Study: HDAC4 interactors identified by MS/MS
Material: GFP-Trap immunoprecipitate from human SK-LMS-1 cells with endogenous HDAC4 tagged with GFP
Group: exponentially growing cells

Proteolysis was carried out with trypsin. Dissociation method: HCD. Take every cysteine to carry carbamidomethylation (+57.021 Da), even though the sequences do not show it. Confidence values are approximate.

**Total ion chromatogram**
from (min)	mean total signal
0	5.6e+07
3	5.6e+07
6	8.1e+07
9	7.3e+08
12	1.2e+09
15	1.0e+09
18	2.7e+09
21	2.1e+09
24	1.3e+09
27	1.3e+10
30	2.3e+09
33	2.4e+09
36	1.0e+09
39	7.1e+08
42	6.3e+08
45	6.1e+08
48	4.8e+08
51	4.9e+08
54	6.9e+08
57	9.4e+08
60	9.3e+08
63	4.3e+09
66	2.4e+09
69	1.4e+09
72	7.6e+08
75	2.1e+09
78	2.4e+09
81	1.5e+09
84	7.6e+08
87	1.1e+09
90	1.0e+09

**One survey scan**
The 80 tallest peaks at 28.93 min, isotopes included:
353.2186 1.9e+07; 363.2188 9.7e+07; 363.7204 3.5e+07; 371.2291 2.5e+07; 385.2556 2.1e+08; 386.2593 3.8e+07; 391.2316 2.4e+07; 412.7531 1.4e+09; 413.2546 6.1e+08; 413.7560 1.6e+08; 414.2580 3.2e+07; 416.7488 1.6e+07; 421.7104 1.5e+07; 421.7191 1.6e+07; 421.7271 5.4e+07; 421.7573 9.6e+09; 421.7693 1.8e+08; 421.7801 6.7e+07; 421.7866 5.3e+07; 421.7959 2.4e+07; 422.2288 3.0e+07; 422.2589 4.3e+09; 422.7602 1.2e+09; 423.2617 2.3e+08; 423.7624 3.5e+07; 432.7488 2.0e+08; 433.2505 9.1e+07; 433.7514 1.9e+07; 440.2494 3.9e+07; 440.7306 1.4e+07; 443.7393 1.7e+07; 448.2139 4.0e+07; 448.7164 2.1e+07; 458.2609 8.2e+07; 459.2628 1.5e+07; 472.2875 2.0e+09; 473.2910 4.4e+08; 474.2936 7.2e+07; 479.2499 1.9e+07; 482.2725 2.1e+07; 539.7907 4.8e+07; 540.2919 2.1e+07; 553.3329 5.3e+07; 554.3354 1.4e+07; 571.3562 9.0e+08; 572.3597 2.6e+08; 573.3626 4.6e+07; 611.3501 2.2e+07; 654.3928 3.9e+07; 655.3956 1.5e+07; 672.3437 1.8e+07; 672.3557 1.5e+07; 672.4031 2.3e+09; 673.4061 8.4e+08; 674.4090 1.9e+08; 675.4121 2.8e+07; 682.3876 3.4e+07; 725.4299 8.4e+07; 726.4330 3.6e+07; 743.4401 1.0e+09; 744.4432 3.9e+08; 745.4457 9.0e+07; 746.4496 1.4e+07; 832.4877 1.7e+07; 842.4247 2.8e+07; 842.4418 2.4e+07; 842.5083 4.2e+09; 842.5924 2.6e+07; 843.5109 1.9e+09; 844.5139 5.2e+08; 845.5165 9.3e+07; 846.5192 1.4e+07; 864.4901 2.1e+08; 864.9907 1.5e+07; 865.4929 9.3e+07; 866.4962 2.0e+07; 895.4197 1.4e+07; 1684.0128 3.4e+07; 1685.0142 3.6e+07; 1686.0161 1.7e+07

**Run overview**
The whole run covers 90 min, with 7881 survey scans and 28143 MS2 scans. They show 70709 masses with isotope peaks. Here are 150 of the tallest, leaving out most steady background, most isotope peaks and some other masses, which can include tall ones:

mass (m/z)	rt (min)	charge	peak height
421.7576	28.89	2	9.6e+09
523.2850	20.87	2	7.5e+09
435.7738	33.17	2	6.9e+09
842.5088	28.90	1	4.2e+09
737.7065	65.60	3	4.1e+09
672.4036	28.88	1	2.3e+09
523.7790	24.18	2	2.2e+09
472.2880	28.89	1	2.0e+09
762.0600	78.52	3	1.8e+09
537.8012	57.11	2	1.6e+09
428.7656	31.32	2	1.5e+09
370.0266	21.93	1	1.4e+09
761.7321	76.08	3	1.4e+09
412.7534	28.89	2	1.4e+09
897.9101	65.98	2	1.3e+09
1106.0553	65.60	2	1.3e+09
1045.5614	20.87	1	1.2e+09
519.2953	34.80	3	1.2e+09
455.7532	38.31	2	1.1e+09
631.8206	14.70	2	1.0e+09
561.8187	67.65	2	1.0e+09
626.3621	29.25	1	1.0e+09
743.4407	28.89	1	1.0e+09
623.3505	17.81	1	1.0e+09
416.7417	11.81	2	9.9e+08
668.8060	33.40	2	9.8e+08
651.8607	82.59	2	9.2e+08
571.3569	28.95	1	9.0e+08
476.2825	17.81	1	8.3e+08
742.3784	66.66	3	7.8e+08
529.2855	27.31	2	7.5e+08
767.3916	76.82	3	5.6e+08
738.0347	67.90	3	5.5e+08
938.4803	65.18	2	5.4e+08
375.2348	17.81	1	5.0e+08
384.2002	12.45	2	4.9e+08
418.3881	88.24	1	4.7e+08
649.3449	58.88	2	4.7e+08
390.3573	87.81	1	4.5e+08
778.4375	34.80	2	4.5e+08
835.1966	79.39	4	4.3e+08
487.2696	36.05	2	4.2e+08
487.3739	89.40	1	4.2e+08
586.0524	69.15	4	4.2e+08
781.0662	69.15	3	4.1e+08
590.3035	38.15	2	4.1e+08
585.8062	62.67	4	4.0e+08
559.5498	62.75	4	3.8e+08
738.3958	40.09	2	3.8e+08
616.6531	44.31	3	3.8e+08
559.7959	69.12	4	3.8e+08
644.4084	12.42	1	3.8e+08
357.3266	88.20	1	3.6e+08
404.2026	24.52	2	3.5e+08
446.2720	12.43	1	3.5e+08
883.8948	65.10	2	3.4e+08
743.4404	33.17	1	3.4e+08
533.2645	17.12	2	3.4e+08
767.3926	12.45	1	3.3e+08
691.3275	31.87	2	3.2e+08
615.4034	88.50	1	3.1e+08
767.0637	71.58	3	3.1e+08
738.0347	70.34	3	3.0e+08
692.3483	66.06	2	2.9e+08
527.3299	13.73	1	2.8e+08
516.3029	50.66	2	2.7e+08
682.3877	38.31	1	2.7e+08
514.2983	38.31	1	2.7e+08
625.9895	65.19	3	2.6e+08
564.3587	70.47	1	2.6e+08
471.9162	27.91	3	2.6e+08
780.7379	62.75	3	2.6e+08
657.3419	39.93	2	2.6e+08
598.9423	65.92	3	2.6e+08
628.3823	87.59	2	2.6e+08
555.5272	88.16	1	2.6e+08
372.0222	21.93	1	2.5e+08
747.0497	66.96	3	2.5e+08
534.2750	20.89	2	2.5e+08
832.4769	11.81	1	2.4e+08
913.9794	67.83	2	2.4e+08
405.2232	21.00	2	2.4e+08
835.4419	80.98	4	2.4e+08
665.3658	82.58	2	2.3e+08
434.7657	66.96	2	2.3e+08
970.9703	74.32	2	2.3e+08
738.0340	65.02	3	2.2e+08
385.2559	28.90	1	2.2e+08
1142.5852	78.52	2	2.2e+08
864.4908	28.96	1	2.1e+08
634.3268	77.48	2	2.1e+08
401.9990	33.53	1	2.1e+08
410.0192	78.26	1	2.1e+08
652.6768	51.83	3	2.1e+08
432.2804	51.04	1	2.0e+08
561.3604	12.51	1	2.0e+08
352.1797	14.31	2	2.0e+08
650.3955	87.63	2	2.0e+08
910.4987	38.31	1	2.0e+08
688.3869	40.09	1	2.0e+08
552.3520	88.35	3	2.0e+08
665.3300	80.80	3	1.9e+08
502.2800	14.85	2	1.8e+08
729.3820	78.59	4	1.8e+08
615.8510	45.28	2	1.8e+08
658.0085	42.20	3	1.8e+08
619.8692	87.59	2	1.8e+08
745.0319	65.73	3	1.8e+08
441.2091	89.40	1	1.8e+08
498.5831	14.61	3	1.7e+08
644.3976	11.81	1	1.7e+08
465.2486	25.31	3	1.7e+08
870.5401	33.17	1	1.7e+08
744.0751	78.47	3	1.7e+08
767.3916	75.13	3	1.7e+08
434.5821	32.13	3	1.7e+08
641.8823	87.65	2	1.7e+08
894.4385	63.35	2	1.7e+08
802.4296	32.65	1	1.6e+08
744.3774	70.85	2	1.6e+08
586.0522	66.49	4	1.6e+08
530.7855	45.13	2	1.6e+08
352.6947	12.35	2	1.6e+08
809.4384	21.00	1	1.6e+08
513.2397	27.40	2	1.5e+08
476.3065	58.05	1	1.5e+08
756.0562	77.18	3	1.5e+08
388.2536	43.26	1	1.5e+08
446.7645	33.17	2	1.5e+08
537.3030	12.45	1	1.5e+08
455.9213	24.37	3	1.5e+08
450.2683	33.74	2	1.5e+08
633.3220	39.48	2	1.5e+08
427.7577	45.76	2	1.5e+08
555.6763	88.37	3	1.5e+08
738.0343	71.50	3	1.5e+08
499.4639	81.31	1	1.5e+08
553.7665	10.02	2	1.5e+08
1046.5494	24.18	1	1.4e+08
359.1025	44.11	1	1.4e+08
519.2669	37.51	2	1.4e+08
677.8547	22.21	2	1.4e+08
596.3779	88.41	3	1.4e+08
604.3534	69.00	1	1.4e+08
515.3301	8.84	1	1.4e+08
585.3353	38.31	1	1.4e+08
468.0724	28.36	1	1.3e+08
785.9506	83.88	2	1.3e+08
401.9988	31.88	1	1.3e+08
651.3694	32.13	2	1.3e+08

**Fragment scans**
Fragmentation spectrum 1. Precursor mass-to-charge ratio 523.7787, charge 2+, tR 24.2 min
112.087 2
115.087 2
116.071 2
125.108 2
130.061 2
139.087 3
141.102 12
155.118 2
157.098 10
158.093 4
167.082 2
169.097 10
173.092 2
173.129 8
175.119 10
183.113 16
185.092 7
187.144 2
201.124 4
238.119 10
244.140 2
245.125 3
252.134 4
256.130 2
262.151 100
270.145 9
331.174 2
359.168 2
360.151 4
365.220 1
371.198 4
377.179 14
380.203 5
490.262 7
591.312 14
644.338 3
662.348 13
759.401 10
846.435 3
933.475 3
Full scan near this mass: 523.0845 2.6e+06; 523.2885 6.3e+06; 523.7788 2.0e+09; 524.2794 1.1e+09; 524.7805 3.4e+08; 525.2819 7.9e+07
Suggested sequence: LSSPATLN[+0.9840]SR, 99%
Source protein: Trypsin (P00761, Sus scrofa), a common contaminant
Ions assigned:
| m/z | ion |
|---|---|
| 262.15 | y2 |
| 183.11 | b2-H2O |
| 377.18 | y3 |
| 591.31 | y5 |
| 662.35 | y6 |
| 141.10 | internal PA-CO |
| 169.10 | internal PA |
| 238.12 | internal SPA-H2O |
| 175.12 | y1 |
| 759.40 | y7 |
| 157.10 | internal SP-CO |
| 270.15 | b3-H2O |
| 173.13 | a2 |
| 185.09 | internal SP |
| 490.26 | y4 |
| 380.20 | y7++ |
| 158.09 | y1-NH3 |
| 371.20 | y7-H2O++ |
| 360.15 | y3-NH3 |
| 201.12 | b2 |
| 846.44 | y8 |
| 644.34 | y6-H2O |
| 245.13 | y2-NH3 |
| 167.08 | internal SP-H2O |
| 256.13 | internal SPA |
| 112.09 | imm(R-NH3) |
| 359.17 | y3-H2O |
| 244.14 | y2-H2O |
| 173.09 | internal AT |

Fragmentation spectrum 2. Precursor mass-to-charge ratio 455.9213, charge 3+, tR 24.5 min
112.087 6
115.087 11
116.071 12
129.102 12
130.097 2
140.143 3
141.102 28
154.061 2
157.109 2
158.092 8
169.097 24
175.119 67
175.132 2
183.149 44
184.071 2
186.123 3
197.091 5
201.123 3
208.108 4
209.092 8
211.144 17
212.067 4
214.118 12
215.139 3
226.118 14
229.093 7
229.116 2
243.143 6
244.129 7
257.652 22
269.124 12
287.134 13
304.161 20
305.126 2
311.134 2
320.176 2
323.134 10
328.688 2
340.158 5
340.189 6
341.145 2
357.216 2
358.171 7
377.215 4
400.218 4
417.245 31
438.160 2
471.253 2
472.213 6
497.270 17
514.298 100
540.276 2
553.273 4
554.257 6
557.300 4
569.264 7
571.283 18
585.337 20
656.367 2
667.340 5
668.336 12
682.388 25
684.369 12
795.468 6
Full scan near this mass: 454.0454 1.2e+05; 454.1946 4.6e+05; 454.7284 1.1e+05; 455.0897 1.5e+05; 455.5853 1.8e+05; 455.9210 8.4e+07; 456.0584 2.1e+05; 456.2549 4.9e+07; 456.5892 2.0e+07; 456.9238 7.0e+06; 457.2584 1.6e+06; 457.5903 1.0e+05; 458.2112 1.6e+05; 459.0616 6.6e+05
Suggested sequence: VNNKDLPAPIER, 99%
Ions assigned:
| m/z | ion |
|---|---|
| 514.30 | y4 |
| 175.12 | y1 |
| 183.15 | internal LP-CO |
| 417.25 | y3 |
| 141.10 | internal PA-CO |
| 682.39 | y6 |
| 169.10 | internal PA |
| 257.65 | y4++ |
| 304.16 | y2 |
| 585.34 | y5 |
| 571.28 | b5 |
| 497.27 | y4-NH3 |
| 211.14 | internal LP |
| 287.13 | y2-NH3 |
| 214.12 | b2 |
| 684.37 | b6 |
| 158.09 | y1-NH3 |
| 358.17 | internal NKD |
| 244.13 | internal KD |
| 229.09 | internal NN |
| 472.21 | internal NNKD |
| 795.47 | y7 |
| 112.09 | imm(R-NH3) |
| 554.26 | b5-NH3 |
| 340.19 | internal PIE |
| 243.14 | internal NK |
| 197.09 | b2-NH3 |
| 667.34 | b6-NH3 |
| 553.27 | b5-H2O |
| 400.22 | y3-NH3 |
| 186.12 | a2 |
| 201.12 | internal DL-CO |
| 357.22 | internal KDL |
| 471.25 | internal NKDL |
| 157.11 | y1-H2O |
| 311.13 | b3-NH3 |
| 229.12 | internal DL |

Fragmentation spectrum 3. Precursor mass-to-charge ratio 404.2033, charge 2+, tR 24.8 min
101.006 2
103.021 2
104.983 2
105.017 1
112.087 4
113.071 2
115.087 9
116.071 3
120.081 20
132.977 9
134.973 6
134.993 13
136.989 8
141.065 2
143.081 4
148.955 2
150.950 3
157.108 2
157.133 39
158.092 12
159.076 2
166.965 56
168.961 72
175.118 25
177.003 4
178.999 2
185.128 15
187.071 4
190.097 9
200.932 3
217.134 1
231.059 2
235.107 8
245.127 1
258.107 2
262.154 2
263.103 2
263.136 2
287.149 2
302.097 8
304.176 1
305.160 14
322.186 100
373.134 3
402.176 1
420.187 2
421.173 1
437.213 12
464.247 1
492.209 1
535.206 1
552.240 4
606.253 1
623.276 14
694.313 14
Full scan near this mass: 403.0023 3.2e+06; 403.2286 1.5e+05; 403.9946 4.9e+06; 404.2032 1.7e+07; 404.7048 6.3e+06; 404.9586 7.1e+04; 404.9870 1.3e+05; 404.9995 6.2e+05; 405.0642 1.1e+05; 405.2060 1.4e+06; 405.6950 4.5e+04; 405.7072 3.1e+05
Suggested sequence: LAADDFR, 99%
Source protein: Keratin, type I cytoskeletal 10 (KRT10, P13645) (or a close relative), a common contaminant
Ions assigned:
| m/z | ion |
|---|---|
| 322.19 | y2 |
| 157.13 | a2 |
| 175.12 | y1 |
| 120.08 | imm(F) |
| 185.13 | b2 |
| 305.16 | y2-NH3 |
| 694.31 | y6 |
| 623.28 | y5 |
| 158.09 | y1-NH3 |
| 437.21 | y3 |
| 115.09 | internal AA-CO |
| 302.10 | internal ADD |
| 235.11 | internal DF-CO |
| 143.08 | internal AA |
| 552.24 | y4 |
| 112.09 | imm(R-NH3) |
| 187.07 | internal AD |
| 373.13 | internal AADD |
| 420.19 | y3-NH3 |
| 263.10 | internal DF |
| 258.11 | internal AAD |
| 231.06 | internal DD |
| 159.08 | internal AD-CO |
| 157.11 | y1-H2O |
| 606.25 | y5-NH3 |
| 304.18 | y2-H2O |

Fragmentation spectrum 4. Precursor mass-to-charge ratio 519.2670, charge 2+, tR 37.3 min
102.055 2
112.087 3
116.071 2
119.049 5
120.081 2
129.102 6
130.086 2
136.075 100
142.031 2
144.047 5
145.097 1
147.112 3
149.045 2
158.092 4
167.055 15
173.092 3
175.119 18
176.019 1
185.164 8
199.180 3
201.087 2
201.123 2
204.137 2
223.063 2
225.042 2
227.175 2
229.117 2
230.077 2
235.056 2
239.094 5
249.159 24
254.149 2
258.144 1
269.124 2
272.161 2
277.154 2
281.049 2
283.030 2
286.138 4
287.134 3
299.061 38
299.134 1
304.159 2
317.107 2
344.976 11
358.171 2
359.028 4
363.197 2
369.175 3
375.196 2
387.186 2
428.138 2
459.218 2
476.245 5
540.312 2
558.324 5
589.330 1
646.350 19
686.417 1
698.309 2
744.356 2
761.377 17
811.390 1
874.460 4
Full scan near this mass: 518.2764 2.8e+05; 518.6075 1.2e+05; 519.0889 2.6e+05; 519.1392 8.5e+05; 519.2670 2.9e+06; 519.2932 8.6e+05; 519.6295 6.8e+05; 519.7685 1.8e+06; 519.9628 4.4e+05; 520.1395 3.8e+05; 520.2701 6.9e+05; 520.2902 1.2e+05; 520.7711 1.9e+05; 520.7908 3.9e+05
Suggested sequence: YLDGLTAER, 99%
Source protein: Keratin, type II cytoskeletal 2 epidermal (KRT2, P35908) (or a close relative), a common contaminant
Ions assigned:
| m/z | ion |
|---|---|
| 136.08 | imm(Y) |
| 249.16 | a2 |
| 646.35 | y6 |
| 175.12 | y1 |
| 761.38 | y7 |
| 476.25 | y4 |
| 286.14 | internal LDG |
| 158.09 | y1-NH3 |
| 874.46 | y8 |
| 287.13 | y2-NH3 |
| 173.09 | internal TA |
| 112.09 | imm(R-NH3) |
| 201.12 | internal LD-CO |
| 375.20 | y3 |
| 358.17 | y3-NH3 |
| 277.15 | b2 |
| 387.19 | internal DGLT |
| 229.12 | internal LD |
| 102.06 | imm(E) |
| 201.09 | internal AE |
| 304.16 | y2 |
| 744.36 | y7-NH3 |
| 254.15 | internal GLT-H2O |
| 459.22 | y4-NH3 |
| 272.16 | internal GLT |
| 589.33 | y5 |
| 145.10 | internal TA-CO |

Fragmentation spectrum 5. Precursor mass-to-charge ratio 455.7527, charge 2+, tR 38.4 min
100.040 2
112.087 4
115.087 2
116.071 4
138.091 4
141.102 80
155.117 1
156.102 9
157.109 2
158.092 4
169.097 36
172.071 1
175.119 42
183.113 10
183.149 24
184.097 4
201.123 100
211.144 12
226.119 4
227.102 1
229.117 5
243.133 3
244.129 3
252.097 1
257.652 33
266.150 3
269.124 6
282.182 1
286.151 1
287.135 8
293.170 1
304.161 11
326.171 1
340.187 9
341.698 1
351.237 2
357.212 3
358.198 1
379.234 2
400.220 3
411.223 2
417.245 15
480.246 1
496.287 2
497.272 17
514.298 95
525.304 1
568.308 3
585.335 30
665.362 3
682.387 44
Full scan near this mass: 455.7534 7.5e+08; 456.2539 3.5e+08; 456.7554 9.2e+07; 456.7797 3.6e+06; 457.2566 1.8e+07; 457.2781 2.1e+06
Compared with scan 2, the neutral mass is about 455.25 Da lighter. The peaks in common include scan 2's y1, y2, y3, y4, y4++, y5 and y6. Moved by the same mass: that scan's b6 to 229.12 (b2 here).
Suggested sequence: DLPAPIER, 99%
Ions assigned:
| m/z | ion |
|---|---|
| 201.12 | a2 |
| 514.30 | y4 |
| 141.10 | internal PA-CO |
| 682.39 | y6 |
| 175.12 | y1 |
| 169.10 | internal PA |
| 257.65 | y4++ |
| 585.34 | y5 |
| 183.15 | internal LP-CO |
| 497.27 | y4-NH3 |
| 417.25 | y3 |
| 211.14 | internal LP |
| 304.16 | y2 |
| 340.19 | internal PIE |
| 287.14 | y2-NH3 |
| 229.12 | b2 |
| 158.09 | y1-NH3 |
| 112.09 | imm(R-NH3) |
| 266.15 | internal PAP |
| 568.31 | y5-NH3 |
| 243.13 | internal IE |
| 665.36 | y6-NH3 |
| 400.22 | y3-NH3 |
| 379.23 | internal LPAP |
| 496.29 | y4-H2O |
| 411.22 | internal APIE |
| 157.11 | y1-H2O |
| 282.18 | internal LPA |
| 341.70 | y6++ |
| 293.17 | y5++ |
| 326.17 | b3 |
| 286.15 | y2-H2O |

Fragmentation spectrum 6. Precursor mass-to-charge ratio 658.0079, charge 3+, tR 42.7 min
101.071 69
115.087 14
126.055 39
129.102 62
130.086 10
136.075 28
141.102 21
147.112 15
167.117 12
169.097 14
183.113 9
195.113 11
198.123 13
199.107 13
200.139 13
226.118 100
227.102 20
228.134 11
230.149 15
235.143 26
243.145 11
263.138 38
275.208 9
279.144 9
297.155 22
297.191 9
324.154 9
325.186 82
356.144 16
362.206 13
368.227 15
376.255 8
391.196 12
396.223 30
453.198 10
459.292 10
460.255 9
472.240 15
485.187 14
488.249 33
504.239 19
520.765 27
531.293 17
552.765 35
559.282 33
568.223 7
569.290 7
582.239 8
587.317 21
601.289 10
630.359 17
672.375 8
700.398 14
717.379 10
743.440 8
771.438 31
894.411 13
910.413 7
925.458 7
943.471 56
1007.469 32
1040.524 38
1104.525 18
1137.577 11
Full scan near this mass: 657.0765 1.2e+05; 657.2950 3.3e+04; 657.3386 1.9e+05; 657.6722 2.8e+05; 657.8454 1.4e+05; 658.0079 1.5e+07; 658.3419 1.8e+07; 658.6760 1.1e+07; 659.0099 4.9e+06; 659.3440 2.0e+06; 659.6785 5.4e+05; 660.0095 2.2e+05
Suggested sequence: APQVYVLPPPEEEM[+15.9949]TKK, 99%
Ions assigned:
| m/z | ion |
|---|---|
| 325.19 | internal PQV |
| 101.07 | imm(Q) |
| 129.10 | y1-H2O |
| 943.47 | y8-CH4SO |
| 1040.52 | y9-CH4SO |
| 552.77 | y9++ |
| 488.25 | internal PQVY |
| 559.28 | b5 |
| 1007.47 | y8 |
| 771.44 | b7 |
| 396.22 | b4 |
| 136.08 | imm(Y) |
| 520.77 | y9-CH4SO++ |
| 297.16 | b3 |
| 587.32 | internal PQVYV |
| 141.10 | a2 |
| 504.24 | y8++ |
| 1104.53 | y9 |
| 531.29 | a5 |
| 356.14 | internal PEE |
| 472.24 | y8-CH4SO++ |
| 368.23 | a4 |
| 147.11 | y1 |
| 700.40 | internal PQVYVL |
| 169.10 | b2 |
| 485.19 | internal PEEE |
| 362.21 | internal VYV |
| 391.20 | internal QVY |
| 1137.58 | y10-CH4SO |
| 601.29 | y10++ |
| 459.29 | y4-CH4SO |
| 717.38 | y6-CH4SO |
| 130.09 | y1-NH3 |
| 453.20 | internal PPEE |
| 275.21 | y2 |
| 279.14 | b3-H2O |
| 324.15 | internal PPE |
| 582.24 | internal PPEEE |
| 743.44 | a7 |
| 376.26 | y3 |
| 569.29 | y10-CH4SO++ |
| 910.41 | y7 |

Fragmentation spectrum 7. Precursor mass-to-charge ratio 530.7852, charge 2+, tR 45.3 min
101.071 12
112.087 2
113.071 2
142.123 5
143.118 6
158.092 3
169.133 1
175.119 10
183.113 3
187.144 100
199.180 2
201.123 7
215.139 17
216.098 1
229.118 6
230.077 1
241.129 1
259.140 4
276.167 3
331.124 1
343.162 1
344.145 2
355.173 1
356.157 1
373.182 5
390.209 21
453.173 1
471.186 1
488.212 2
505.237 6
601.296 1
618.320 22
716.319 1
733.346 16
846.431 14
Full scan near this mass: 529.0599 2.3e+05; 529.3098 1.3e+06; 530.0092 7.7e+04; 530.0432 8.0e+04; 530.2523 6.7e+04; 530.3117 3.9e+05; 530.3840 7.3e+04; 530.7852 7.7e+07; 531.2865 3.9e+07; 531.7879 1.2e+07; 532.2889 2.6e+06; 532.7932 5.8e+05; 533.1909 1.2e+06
Suggested sequence: TLLDIDNTR, 99%
Source protein: Keratin, type I cytoskeletal 9 (KRT9, P35527) (or a close relative), a common contaminant
Ions assigned:
| m/z | ion |
|---|---|
| 187.14 | a2 |
| 618.32 | y5 |
| 390.21 | y3 |
| 215.14 | b2 |
| 733.35 | y6 |
| 846.43 | y7 |
| 175.12 | y1 |
| 201.12 | internal LD-CO |
| 229.12 | internal LD |
| 505.24 | y4 |
| 373.18 | y3-NH3 |
| 259.14 | y2-NH3 |
| 158.09 | y1-NH3 |
| 276.17 | y2 |
| 488.21 | y4-NH3 |
| 112.09 | imm(R-NH3) |
| 344.15 | internal DID |
| 216.10 | internal NT |
| 230.08 | internal DN |
| 601.30 | y5-NH3 |
| 331.12 | internal DNT |
| 716.32 | y6-NH3 |
| 343.16 | internal IDN |

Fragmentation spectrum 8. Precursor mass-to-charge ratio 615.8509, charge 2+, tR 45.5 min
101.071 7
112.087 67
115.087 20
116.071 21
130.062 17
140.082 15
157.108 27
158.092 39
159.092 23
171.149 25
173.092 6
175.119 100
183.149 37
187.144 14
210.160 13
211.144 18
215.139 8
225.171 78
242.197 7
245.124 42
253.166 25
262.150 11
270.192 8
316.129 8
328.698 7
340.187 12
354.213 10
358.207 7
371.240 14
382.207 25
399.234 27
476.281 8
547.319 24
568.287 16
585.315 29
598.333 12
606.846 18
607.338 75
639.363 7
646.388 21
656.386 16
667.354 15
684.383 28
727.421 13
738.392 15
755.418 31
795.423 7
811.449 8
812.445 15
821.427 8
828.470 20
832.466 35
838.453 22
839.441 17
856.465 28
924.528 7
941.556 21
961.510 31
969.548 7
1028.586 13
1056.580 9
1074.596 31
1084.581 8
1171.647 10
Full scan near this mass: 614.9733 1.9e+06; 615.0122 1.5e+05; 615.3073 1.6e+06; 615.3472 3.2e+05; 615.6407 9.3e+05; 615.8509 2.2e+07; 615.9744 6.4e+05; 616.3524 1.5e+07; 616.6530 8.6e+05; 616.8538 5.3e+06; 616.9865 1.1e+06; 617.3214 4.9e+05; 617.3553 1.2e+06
Suggested sequence: RIEWLSLASR, 85%; alternatively RIEWLSALSR, 10%
The order of two neighbouring residues is in doubt.
Source protein: von Willebrand factor A domain-containing protein 3A (VWA3A, A6NCI4)
Ions assigned (best match):
| m/z | ion |
|---|---|
| 175.12 | y1 |
| 607.34 | precursor-NH3++ |
| 112.09 | imm(R-NH3) |
| 245.12 | y2-NH3 |
| 158.09 | y1-NH3 |
| 832.47 | y7 |
| 1074.60 | y9 |
| 961.51 | y8 |
| 585.32 | b4 |
| 399.23 | b3 |
| 157.11 | y1-H2O |
| 253.17 | b2-NH3 |
| 382.21 | b3-NH3 |
| 159.09 | imm(W) |
| 646.39 | y6 |
| 941.56 | a8 |
| 606.85 | precursor-H2O++ |
| 568.29 | b4-NH3 |
| 371.24 | a3 |
| 1028.59 | a9 |
| 262.15 | y2 |
| 1056.58 | b9 |
| 270.19 | b2 |
| 316.13 | internal EW |
| 242.20 | a2 |
| 969.55 | b8 |

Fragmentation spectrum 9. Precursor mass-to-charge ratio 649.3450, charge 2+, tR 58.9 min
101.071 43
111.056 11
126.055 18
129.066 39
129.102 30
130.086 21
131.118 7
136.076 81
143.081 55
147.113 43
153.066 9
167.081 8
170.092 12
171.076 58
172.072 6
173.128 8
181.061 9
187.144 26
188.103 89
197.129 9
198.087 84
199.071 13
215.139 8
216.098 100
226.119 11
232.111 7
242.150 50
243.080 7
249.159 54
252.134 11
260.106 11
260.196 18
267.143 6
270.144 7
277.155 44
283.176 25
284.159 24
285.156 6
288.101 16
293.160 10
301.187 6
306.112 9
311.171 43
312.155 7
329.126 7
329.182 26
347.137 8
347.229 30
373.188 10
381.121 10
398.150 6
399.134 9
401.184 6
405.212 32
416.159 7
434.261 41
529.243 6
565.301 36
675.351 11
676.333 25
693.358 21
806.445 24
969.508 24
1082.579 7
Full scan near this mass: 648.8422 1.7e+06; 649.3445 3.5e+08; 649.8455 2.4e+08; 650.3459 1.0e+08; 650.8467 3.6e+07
Suggested sequence: NTLYLQMSSLK, 99%
Ions assigned:
| m/z | ion |
|---|---|
| 216.10 | b2 |
| 188.10 | a2 |
| 198.09 | b2-H2O |
| 136.08 | imm(Y) |
| 249.16 | internal LY-CO |
| 242.15 | internal LQ |
| 277.16 | internal LY |
| 147.11 | y1 |
| 311.17 | b3-H2O |
| 101.07 | imm(Q) |
| 434.26 | y4 |
| 565.30 | y5 |
| 405.21 | internal YLQ |
| 347.23 | y3 |
| 129.10 | y1-H2O |
| 187.14 | internal TL-CO |
| 329.18 | b3 |
| 676.33 | y6-NH3 |
| 806.45 | y7 |
| 969.51 | y8 |
| 130.09 | y1-NH3 |
| 693.36 | y6 |
| 260.20 | y2 |
| 288.10 | internal MSS-H2O |
| 199.07 | b2-NH3 |
| 675.35 | y6-H2O |
| 260.11 | internal QM |
| 373.19 | internal LQM |
| 197.13 | internal TL-H2O |
| 306.11 | internal MSS |
| 347.14 | internal QMS |
| 215.14 | internal TL |
| 312.16 | b3-NH3 |
| 232.11 | internal QM-CO |
| 329.13 | internal QMS-H2O |
| 301.19 | a3 |

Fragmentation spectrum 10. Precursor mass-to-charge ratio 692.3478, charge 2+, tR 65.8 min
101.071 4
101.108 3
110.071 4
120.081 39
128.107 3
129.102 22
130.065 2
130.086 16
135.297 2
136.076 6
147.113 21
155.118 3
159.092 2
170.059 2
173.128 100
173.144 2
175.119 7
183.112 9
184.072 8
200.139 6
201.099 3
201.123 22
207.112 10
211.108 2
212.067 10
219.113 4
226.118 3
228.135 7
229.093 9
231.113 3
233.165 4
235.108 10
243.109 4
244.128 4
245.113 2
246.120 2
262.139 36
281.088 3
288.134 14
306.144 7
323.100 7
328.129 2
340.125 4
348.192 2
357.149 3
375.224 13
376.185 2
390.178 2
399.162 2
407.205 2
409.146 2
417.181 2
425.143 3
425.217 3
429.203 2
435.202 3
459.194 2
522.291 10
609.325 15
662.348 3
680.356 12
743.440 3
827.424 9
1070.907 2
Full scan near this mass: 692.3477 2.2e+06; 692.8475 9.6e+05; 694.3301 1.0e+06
Suggested sequence: SLNNQFASFIDK, 99%
Source protein: Keratin, type II cytoskeletal 1 (KRT1, P04264) (or a close relative), a common contaminant
Ions assigned:
| m/z | ion |
|---|---|
| 173.13 | a2 |
| 120.08 | imm(F) |
| 262.14 | y2 |
| 129.10 | y1-H2O |
| 201.12 | b2 |
| 147.11 | y1 |
| 130.09 | y1-NH3 |
| 609.33 | y5 |
| 288.13 | internal FAS-H2O |
| 375.22 | y3 |
| 680.36 | y6 |
| 522.29 | y4 |
| 207.11 | internal SF-CO |
| 235.11 | internal SF |
| 229.09 | internal NN |
| 183.11 | b2-H2O |
| 827.42 | y7 |
| 228.14 | internal LN |
| 306.14 | internal FAS |
| 200.14 | internal LN-CO |
| 101.07 | imm(Q) |
| 243.11 | internal NQ |
| 219.11 | internal FA |
| 244.13 | y2-H2O |
| 357.15 | internal NNQ |
| 662.35 | y6-H2O |
| 101.11 | imm(K) |
| 201.10 | internal NN-CO |
| 245.11 | y2-NH3 |
| 348.19 | internal SFI |
| 390.18 | internal NQF |
| 376.19 | internal FID |
| 429.20 | b4 |

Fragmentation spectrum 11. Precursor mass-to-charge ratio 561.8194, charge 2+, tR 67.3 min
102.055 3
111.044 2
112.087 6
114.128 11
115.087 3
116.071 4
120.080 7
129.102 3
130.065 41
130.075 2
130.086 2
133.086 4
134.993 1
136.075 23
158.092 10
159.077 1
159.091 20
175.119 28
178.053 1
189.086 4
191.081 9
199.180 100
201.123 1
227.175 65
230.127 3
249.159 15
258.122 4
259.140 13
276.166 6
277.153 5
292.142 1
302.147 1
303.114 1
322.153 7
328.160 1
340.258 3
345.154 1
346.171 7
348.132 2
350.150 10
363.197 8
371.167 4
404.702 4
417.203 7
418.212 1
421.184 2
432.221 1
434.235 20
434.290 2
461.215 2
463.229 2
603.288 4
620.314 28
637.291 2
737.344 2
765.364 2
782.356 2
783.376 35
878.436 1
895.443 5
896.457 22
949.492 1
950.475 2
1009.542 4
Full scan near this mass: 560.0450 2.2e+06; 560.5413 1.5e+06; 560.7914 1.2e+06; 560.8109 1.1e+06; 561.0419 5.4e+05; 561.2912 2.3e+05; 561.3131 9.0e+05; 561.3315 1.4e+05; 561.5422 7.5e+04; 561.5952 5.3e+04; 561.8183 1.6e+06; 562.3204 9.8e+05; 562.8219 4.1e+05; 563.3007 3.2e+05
Suggested sequence: LLIYWASTR, 99%
Source protein: Immunoglobulin kappa variable 4-1 (IGKV4-1, P06312)
Ions assigned:
| m/z | ion |
|---|---|
| 199.18 | a2 |
| 227.18 | b2 |
| 783.38 | y6 |
| 175.12 | y1 |
| 620.31 | y5 |
| 136.08 | imm(Y) |
| 896.46 | y7 |
| 159.09 | imm(W) |
| 434.24 | y4 |
| 249.16 | internal IY-CO |
| 259.14 | y2-NH3 |
| 350.15 | internal YW |
| 158.09 | y1-NH3 |
| 363.20 | y3 |
| 346.17 | y3-NH3 |
| 322.15 | internal YW-CO |
| 112.09 | imm(R-NH3) |
| 276.17 | y2 |
| 277.15 | internal IY |
| 189.09 | internal ST |
| 1009.54 | y8 |
| 258.12 | internal WA |
| 603.29 | y5-NH3 |
| 340.26 | b3 |
| 230.13 | internal WA-CO |
| 765.36 | y6-H2O |
| 463.23 | internal IYW |
| 421.18 | internal YWA |
| 159.08 | internal AS |
| 345.15 | internal WAS |
| 302.15 | y5-NH3++ |

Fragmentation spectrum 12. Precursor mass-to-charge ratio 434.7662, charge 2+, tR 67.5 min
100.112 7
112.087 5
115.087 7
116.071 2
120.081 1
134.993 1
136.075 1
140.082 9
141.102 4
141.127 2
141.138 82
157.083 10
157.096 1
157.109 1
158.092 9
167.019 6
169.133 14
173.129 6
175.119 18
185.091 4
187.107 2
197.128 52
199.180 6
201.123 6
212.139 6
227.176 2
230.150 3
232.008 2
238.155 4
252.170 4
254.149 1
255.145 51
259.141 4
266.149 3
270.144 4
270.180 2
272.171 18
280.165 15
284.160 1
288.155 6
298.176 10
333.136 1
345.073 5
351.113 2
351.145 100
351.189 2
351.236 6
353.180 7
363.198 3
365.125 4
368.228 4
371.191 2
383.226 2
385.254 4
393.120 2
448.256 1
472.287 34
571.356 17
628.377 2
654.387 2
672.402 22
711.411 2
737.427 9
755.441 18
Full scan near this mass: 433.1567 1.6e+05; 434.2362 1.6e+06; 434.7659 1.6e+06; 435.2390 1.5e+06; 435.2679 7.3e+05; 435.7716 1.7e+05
Suggested sequence: LSPVISPR, 95%
Source protein: Isoform 5 of 3',5'-cyclic-AMP phosphodiesterase 4D (PDE4D, Q08499-6) (or a close relative)
Ions assigned:
| m/z | ion |
|---|---|
| 255.15 | y2-NH3 |
| 472.29 | y4 |
| 755.44 | y7 |
| 175.12 | y1 |
| 272.17 | y2 |
| 571.36 | y5 |
| 280.17 | b3-H2O |
| 298.18 | b3 |
| 737.43 | y7-H2O |
| 158.09 | y1-NH3 |
| 173.13 | a2 |
| 201.12 | b2 |
| 112.09 | imm(R-NH3) |
| 266.15 | internal SPV-H2O |
| 270.18 | a3 |
| 284.16 | internal SPV |
| 157.11 | y1-H2O |

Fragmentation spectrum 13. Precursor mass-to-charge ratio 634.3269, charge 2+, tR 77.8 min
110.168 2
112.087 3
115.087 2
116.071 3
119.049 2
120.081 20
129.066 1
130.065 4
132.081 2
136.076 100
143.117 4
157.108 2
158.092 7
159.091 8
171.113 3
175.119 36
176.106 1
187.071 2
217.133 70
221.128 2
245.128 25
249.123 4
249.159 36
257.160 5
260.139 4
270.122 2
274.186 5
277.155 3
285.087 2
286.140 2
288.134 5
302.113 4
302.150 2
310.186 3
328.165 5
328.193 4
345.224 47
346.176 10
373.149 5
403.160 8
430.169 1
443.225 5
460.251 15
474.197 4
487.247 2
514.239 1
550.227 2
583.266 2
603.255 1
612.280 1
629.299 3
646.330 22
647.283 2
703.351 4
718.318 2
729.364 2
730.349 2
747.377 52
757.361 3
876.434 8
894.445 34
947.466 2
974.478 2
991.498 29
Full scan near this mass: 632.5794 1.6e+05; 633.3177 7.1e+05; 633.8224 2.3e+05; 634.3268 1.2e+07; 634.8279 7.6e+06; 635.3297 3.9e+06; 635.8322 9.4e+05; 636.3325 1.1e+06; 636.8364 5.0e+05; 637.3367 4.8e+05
Suggested sequence: LYPFTWDAVR, 99%
Source protein: Maltose/maltodextrin-binding periplasmic protein (malE, P0AEX9, Escherichia coli)
Ions assigned:
| m/z | ion |
|---|---|
| 136.08 | imm(Y) |
| 217.13 | internal PF-CO |
| 747.38 | y6 |
| 345.22 | y3 |
| 175.12 | y1 |
| 249.16 | a2 |
| 894.45 | y7 |
| 991.50 | y8 |
| 245.13 | internal PF |
| 646.33 | y5 |
| 120.08 | imm(F) |
| 460.25 | y4 |
| 346.18 | internal PFT |
| 159.09 | imm(W) |
| 876.43 | y7-H2O |
| 403.16 | internal TWD |
| 158.09 | y1-NH3 |
| 373.15 | internal WDA |
| 274.19 | y2 |
| 328.17 | internal PFT-H2O |
| 288.13 | internal TW |
| 443.23 | y4-NH3 |
| 257.16 | y2-NH3 |
| 474.20 | internal TWDA |
| 143.12 | internal AV-CO |
| 249.12 | internal FT |
| 302.11 | internal WD |
| 260.14 | internal TW-CO |
| 277.16 | b2 |
| 629.30 | y5-NH3 |
| 171.11 | internal AV |
| 112.09 | imm(R-NH3) |
| 221.13 | internal FT-CO |
| 729.36 | y6-H2O |
| 270.12 | internal TW-H2O |
| 730.35 | y6-NH3 |
| 286.14 | internal DAV |
| 647.28 | internal PFTWD |
| 157.11 | y1-H2O |
| 487.25 | y8-H2O++ |
| 718.32 | internal PFTWDA |
| 550.23 | internal FTWD |
| 187.07 | internal DA |
| 974.48 | y8-NH3 |

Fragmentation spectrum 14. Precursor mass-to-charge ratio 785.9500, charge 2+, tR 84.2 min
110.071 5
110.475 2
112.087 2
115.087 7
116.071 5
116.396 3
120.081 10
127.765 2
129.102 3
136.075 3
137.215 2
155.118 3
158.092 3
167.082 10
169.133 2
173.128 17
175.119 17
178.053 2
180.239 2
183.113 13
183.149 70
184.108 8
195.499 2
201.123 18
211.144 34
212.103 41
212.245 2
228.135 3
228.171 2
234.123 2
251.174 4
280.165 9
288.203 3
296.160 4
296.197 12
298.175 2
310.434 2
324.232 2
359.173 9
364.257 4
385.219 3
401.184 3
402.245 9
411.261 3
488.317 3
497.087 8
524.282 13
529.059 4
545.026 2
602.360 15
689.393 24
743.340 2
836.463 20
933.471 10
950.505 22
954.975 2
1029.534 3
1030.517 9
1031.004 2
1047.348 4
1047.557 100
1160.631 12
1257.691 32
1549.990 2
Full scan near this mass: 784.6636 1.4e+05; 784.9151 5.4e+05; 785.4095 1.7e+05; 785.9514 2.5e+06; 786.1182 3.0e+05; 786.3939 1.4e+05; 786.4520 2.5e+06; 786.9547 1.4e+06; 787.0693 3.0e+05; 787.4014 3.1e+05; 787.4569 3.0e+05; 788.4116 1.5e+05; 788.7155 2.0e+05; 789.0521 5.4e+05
Suggested sequence: ISLPLPNFSSLNLR, 99%
Source protein: Vimentin (VIM, P08670)
Ions assigned:
| m/z | ion |
|---|---|
| 1047.56 | y9 |
| 183.15 | internal LP-CO |
| 212.10 | internal PN |
| 211.14 | internal LP |
| 1257.69 | y11 |
| 689.39 | y6 |
| 950.51 | y8 |
| 836.46 | y7 |
| 201.12 | b2 |
| 173.13 | a2 |
| 175.12 | y1 |
| 602.36 | y5 |
| 183.11 | b2-H2O |
| 524.28 | y9++ |
| 296.20 | b3-H2O |
| 1160.63 | y10 |
| 120.08 | imm(F) |
| 933.47 | y8-NH3 |
| 402.25 | y3 |
| 359.17 | internal PNF |
| 280.17 | internal SLP-H2O |
| 184.11 | internal PN-CO |
| 288.20 | y2 |
| 411.26 | b4 |
| 385.22 | y3-NH3 |
| 1029.53 | y9-H2O |
| 228.14 | internal LN |
| 158.09 | y1-NH3 |
| 298.18 | internal SLP |
| 112.09 | imm(R-NH3) |

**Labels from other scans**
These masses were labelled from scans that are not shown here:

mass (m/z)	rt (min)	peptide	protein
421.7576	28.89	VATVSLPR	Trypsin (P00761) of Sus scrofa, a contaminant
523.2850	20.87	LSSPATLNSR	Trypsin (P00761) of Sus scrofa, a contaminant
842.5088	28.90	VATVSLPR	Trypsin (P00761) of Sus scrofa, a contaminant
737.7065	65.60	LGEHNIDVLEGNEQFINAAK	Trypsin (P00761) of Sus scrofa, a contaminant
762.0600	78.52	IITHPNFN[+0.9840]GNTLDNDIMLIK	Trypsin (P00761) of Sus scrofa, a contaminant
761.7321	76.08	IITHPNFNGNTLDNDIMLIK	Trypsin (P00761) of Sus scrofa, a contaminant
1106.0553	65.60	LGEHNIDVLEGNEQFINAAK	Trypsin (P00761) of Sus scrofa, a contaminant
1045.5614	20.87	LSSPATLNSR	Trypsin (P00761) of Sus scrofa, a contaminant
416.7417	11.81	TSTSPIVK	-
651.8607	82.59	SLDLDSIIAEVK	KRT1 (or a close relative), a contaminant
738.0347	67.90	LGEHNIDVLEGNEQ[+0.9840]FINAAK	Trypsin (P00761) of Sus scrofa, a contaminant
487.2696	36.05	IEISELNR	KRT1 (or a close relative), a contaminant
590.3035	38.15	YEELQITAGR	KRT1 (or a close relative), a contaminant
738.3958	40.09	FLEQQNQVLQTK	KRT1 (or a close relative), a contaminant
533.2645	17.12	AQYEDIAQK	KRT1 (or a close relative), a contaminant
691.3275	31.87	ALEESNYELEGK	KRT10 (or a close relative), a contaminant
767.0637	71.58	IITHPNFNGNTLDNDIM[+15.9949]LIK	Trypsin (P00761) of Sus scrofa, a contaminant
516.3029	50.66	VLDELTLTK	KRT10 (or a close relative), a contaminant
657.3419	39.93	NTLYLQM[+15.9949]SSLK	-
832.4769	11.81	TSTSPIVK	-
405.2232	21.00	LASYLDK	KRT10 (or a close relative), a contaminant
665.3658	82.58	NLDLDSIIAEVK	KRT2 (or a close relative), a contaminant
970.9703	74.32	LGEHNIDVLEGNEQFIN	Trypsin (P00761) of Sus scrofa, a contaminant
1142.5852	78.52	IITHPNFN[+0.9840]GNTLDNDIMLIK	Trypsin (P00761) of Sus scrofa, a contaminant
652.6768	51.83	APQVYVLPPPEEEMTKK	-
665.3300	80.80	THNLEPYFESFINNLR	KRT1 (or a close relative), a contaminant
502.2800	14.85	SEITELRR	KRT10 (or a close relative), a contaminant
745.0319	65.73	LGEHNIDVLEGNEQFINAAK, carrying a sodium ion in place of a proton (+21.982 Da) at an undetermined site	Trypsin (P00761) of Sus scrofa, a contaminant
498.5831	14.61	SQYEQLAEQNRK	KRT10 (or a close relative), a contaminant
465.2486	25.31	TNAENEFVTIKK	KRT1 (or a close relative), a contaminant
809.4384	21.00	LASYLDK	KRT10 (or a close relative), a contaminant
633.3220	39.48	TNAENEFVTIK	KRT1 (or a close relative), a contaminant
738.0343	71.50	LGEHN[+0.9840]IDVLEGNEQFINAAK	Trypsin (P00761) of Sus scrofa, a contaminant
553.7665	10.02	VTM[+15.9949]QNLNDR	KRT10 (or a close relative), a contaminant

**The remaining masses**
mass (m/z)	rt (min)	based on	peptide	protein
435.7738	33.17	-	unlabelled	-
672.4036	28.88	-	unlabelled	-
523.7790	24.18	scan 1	LSSPATLN[+0.9840]SR	Trypsin (P00761) of Sus scrofa, a contaminant
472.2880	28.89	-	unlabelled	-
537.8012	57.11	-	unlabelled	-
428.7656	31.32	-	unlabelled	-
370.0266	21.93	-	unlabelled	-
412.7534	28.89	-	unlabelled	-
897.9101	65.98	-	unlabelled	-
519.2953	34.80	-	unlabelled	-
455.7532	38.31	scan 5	DLPAPIER	-
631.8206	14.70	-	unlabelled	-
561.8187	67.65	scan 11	LLIYWASTR	IGKV4-1
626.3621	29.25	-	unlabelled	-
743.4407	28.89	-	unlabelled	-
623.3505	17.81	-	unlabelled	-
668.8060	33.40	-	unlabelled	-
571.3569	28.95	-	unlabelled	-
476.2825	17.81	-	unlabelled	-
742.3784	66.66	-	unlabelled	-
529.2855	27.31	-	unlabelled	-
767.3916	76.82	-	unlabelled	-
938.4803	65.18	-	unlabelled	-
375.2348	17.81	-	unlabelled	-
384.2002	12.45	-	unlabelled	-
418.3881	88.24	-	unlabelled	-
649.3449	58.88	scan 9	NTLYLQMSSLK	-
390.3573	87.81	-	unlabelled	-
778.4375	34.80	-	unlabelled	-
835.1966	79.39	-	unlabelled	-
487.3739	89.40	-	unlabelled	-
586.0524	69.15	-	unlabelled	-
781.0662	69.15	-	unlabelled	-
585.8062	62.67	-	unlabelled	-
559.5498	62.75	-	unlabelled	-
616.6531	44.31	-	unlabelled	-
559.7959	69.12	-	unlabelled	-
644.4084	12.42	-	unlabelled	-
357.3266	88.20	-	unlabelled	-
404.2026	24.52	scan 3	LAADDFR	KRT10 (or a close relative), a contaminant
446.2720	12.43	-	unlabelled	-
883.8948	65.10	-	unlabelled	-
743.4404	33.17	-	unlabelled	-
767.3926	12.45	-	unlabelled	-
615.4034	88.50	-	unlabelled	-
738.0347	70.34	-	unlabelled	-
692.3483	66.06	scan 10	SLNNQFASFIDK	KRT1 (or a close relative), a contaminant
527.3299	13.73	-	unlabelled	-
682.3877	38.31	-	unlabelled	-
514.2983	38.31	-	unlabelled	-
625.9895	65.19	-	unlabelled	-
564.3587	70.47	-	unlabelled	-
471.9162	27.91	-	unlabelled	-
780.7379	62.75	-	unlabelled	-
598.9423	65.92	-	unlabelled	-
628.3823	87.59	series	likely a PEG-type polymer or detergent, one of a series with steps of C2H4O	-
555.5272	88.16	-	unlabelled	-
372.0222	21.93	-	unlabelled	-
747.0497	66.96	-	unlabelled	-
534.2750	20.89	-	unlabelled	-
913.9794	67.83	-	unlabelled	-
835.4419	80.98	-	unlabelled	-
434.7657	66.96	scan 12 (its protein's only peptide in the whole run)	LSPVISPR	PDE4D (or a close relative) (rests on one peptide)
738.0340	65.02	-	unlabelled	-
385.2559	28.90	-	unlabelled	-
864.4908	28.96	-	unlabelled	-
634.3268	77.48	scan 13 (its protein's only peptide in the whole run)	LYPFTWDAVR	malE (rests on one peptide)
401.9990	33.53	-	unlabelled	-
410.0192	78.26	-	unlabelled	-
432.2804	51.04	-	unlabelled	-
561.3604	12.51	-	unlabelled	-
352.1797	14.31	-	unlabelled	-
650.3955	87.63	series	likely a PEG-type polymer or detergent, one of a series with steps of C2H4O	-
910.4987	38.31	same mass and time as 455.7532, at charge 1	DLPAPIER	-
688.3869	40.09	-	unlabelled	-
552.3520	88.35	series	likely a PEG-type polymer or detergent, one of a series with steps of C2H4O	-
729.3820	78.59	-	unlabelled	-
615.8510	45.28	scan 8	RIEWLSLASR	VWA3A
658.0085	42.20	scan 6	APQVYVLPPPEEEM[+15.9949]TKK	-
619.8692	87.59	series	likely a PEG-type polymer or detergent, one of a series with steps of C2H4O	-
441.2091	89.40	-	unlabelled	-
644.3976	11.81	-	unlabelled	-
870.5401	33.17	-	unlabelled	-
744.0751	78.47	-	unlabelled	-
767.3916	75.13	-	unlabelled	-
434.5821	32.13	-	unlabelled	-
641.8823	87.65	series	likely a PEG-type polymer or detergent, one of a series with steps of C2H4O	-
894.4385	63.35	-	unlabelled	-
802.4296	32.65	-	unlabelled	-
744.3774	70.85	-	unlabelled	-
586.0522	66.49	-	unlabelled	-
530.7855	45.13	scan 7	TLLDIDNTR	KRT9 (or a close relative), a contaminant
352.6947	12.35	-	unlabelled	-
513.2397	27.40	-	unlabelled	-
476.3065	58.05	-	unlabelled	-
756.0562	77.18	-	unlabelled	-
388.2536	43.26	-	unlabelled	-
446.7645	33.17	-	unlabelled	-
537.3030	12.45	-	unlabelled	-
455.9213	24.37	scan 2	VNNKDLPAPIER	-
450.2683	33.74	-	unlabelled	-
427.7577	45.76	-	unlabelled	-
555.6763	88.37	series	likely a PEG-type polymer or detergent, one of a series with steps of C2H4O	-
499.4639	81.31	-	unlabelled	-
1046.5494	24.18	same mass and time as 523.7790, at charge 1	LSSPATLN[+0.9840]SR	Trypsin (P00761) of Sus scrofa, a contaminant
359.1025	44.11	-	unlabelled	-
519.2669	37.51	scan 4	YLDGLTAER	KRT2 (or a close relative), a contaminant
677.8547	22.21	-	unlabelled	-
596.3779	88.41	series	likely a PEG-type polymer or detergent, one of a series with steps of C2H4O	-
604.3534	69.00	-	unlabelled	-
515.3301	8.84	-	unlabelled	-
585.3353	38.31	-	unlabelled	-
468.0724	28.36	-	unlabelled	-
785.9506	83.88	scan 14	ISLPLPNFSSLNLR	VIM
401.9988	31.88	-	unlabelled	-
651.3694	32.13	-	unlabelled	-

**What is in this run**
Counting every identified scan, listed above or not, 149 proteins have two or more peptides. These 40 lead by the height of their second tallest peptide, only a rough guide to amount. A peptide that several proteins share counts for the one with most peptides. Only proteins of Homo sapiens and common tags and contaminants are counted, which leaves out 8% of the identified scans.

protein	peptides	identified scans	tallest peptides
Trypsin (P00761, Sus scrofa), a common contaminant	18	194	9.6e+09 7.5e+09 4.1e+09
Keratin, type II cytoskeletal 1 (KRT1, P04264), a common contaminant	55	152	9.2e+08 5.9e+08 4.2e+08
Keratin, type I cytoskeletal 10 (KRT10, P13645), a common contaminant	40	92	3.5e+08 3.2e+08 2.7e+08
Keratin, type I cytoskeletal 9 (KRT9, P35527), a common contaminant	29	67	1.6e+08 1.6e+08 1.1e+08
Keratin, type II cytoskeletal 2 epidermal (KRT2, P35908), a common contaminant	46	85	2.3e+08 1.4e+08 1.2e+08
Vimentin (VIM, P08670)	47	91	1.3e+08 1.2e+08 1.1e+08
RNA-binding motif protein, X chromosome (RBMX, P38159)	28	51	7.9e+07 6.4e+07 5.5e+07
Immunoglobulin G-binding protein G (spg, P06654, Streptococcus sp.), a common contaminant	5	10	5.0e+07 4.7e+07 3.0e+07
Keratin, type I cytoskeletal 14 (KRT14, P02533), a common contaminant	21	30	4.1e+07 3.8e+07 1.5e+07
Keratin, type II cytoskeletal 5 (KRT5, P13647), a common contaminant	24	34	3.7e+07 3.1e+07 2.4e+07
TATA-binding protein-associated factor 2N (TAF15, Q92804)	9	16	9.0e+07 2.1e+07 1.7e+07
Histone H2A type 1-A (H2AC1, Q96QV6) (or a close relative)	3	5	2.5e+07 2.0e+07 1.0e+07
Caveolin-1 (CAV1, Q03135)	8	10	3.0e+07 1.9e+07 1.8e+07
Beta-casein (CSN2, P02666, Bos taurus), a common contaminant	3	6	2.5e+07 1.6e+07 0
Alpha-S1-casein (CSN1S1, P02662, Bos taurus), a common contaminant	4	5	3.1e+07 1.6e+07 3.7e+06
Immunoglobulin G-binding protein A (spa, P38507, Staphylococcus aureus), a common contaminant	7	7	1.9e+07 1.4e+07 6.3e+06
Histone H2B type 1-D (H2BC5, P58876) (or a close relative)	4	4	1.9e+07 1.2e+07 1.8e+06
Immunoglobulin kappa variable 2D-26 (IGKV2D-26, A0A0A0MRZ7) (or a close relative)	2	2	2.0e+07 1.2e+07
Caveolae-associated protein 1 (CAVIN1, Q6NZI2)	6	10	2.4e+07 1.1e+07 4.8e+06
Actin, cytoplasmic 2 (ACTG1, P63261) (or a close relative)	11	14	1.5e+07 1.0e+07 5.2e+06
ATP-dependent RNA helicase DDX3X (DDX3X, O00571)	19	26	1.1e+07 9.3e+06 8.0e+06
Keratin, type II cytoskeletal 6A (KRT6A, P02538), a common contaminant	13	14	2.3e+07 8.6e+06 7.4e+06
Dipeptidase 3 (DPEP3, Q9H4B8) (or a close relative)	3	3	8.2e+06 8.0e+06 9.9e+05
Immunoglobulin kappa variable 4-1 (IGKV4-1, P06312)	2	22	1.0e+09 7.9e+06
Albumin (ALB, P02769, Bos taurus), a common contaminant	10	11	8.2e+06 7.8e+06 7.6e+06
Keratin, type I cytoskeletal 16 (KRT16, P08779), a common contaminant	8	8	8.1e+06 7.8e+06 4.0e+06
Histone deacetylase 4 (HDAC4, P56524)	13	19	8.1e+06 7.1e+06 6.9e+06
Caveolae-associated protein 3 (CAVIN3, Q969G5)	6	10	2.1e+07 6.9e+06 5.8e+06
Ubiquitin-ribosomal protein eL40 fusion protein (UBA52, P62987) (or a close relative)	4	5	8.3e+06 6.9e+06 3.3e+06
Histone H3.3 (H3-3A, P84243) (or a close relative)	2	3	9.7e+06 6.1e+06
Heterogeneous nuclear ribonucleoproteins C1/C2 (HNRNPC, P07910)	7	10	2.2e+07 5.5e+06 5.0e+06
DBIRD complex subunit ZNF326 (ZNF326, Q5BKZ1)	5	5	1.6e+07 5.1e+06 3.8e+06
Hemoglobin subunit alpha (HBA1, P69905)	3	4	1.8e+07 5.0e+06 4.2e+06
Beta-lactoglobulin (LGB, P02754, Bos taurus), a common contaminant	7	8	5.4e+06 4.7e+06 2.4e+06
Kinase D-interacting substrate of 220 kDa (KIDINS220, Q9ULH0)	20	21	6.8e+06 4.3e+06 4.3e+06
Annexin A2 (ANXA2, P07355)	8	9	6.5e+06 4.2e+06 3.9e+06
Elongation factor 1-alpha 1 (EEF1A1, P68104) (or a close relative)	4	4	8.1e+06 4.2e+06 1.2e+06
Dermcidin (DCD, P81605), a common contaminant	2	2	9.6e+06 3.8e+06
Heat shock cognate 71 kDa protein (HSPA8, P11142)	8	10	4.6e+06 3.6e+06 1.4e+06
Small ribosomal subunit protein eS19 (RPS19, P39019)	2	2	4.0e+06 3.5e+06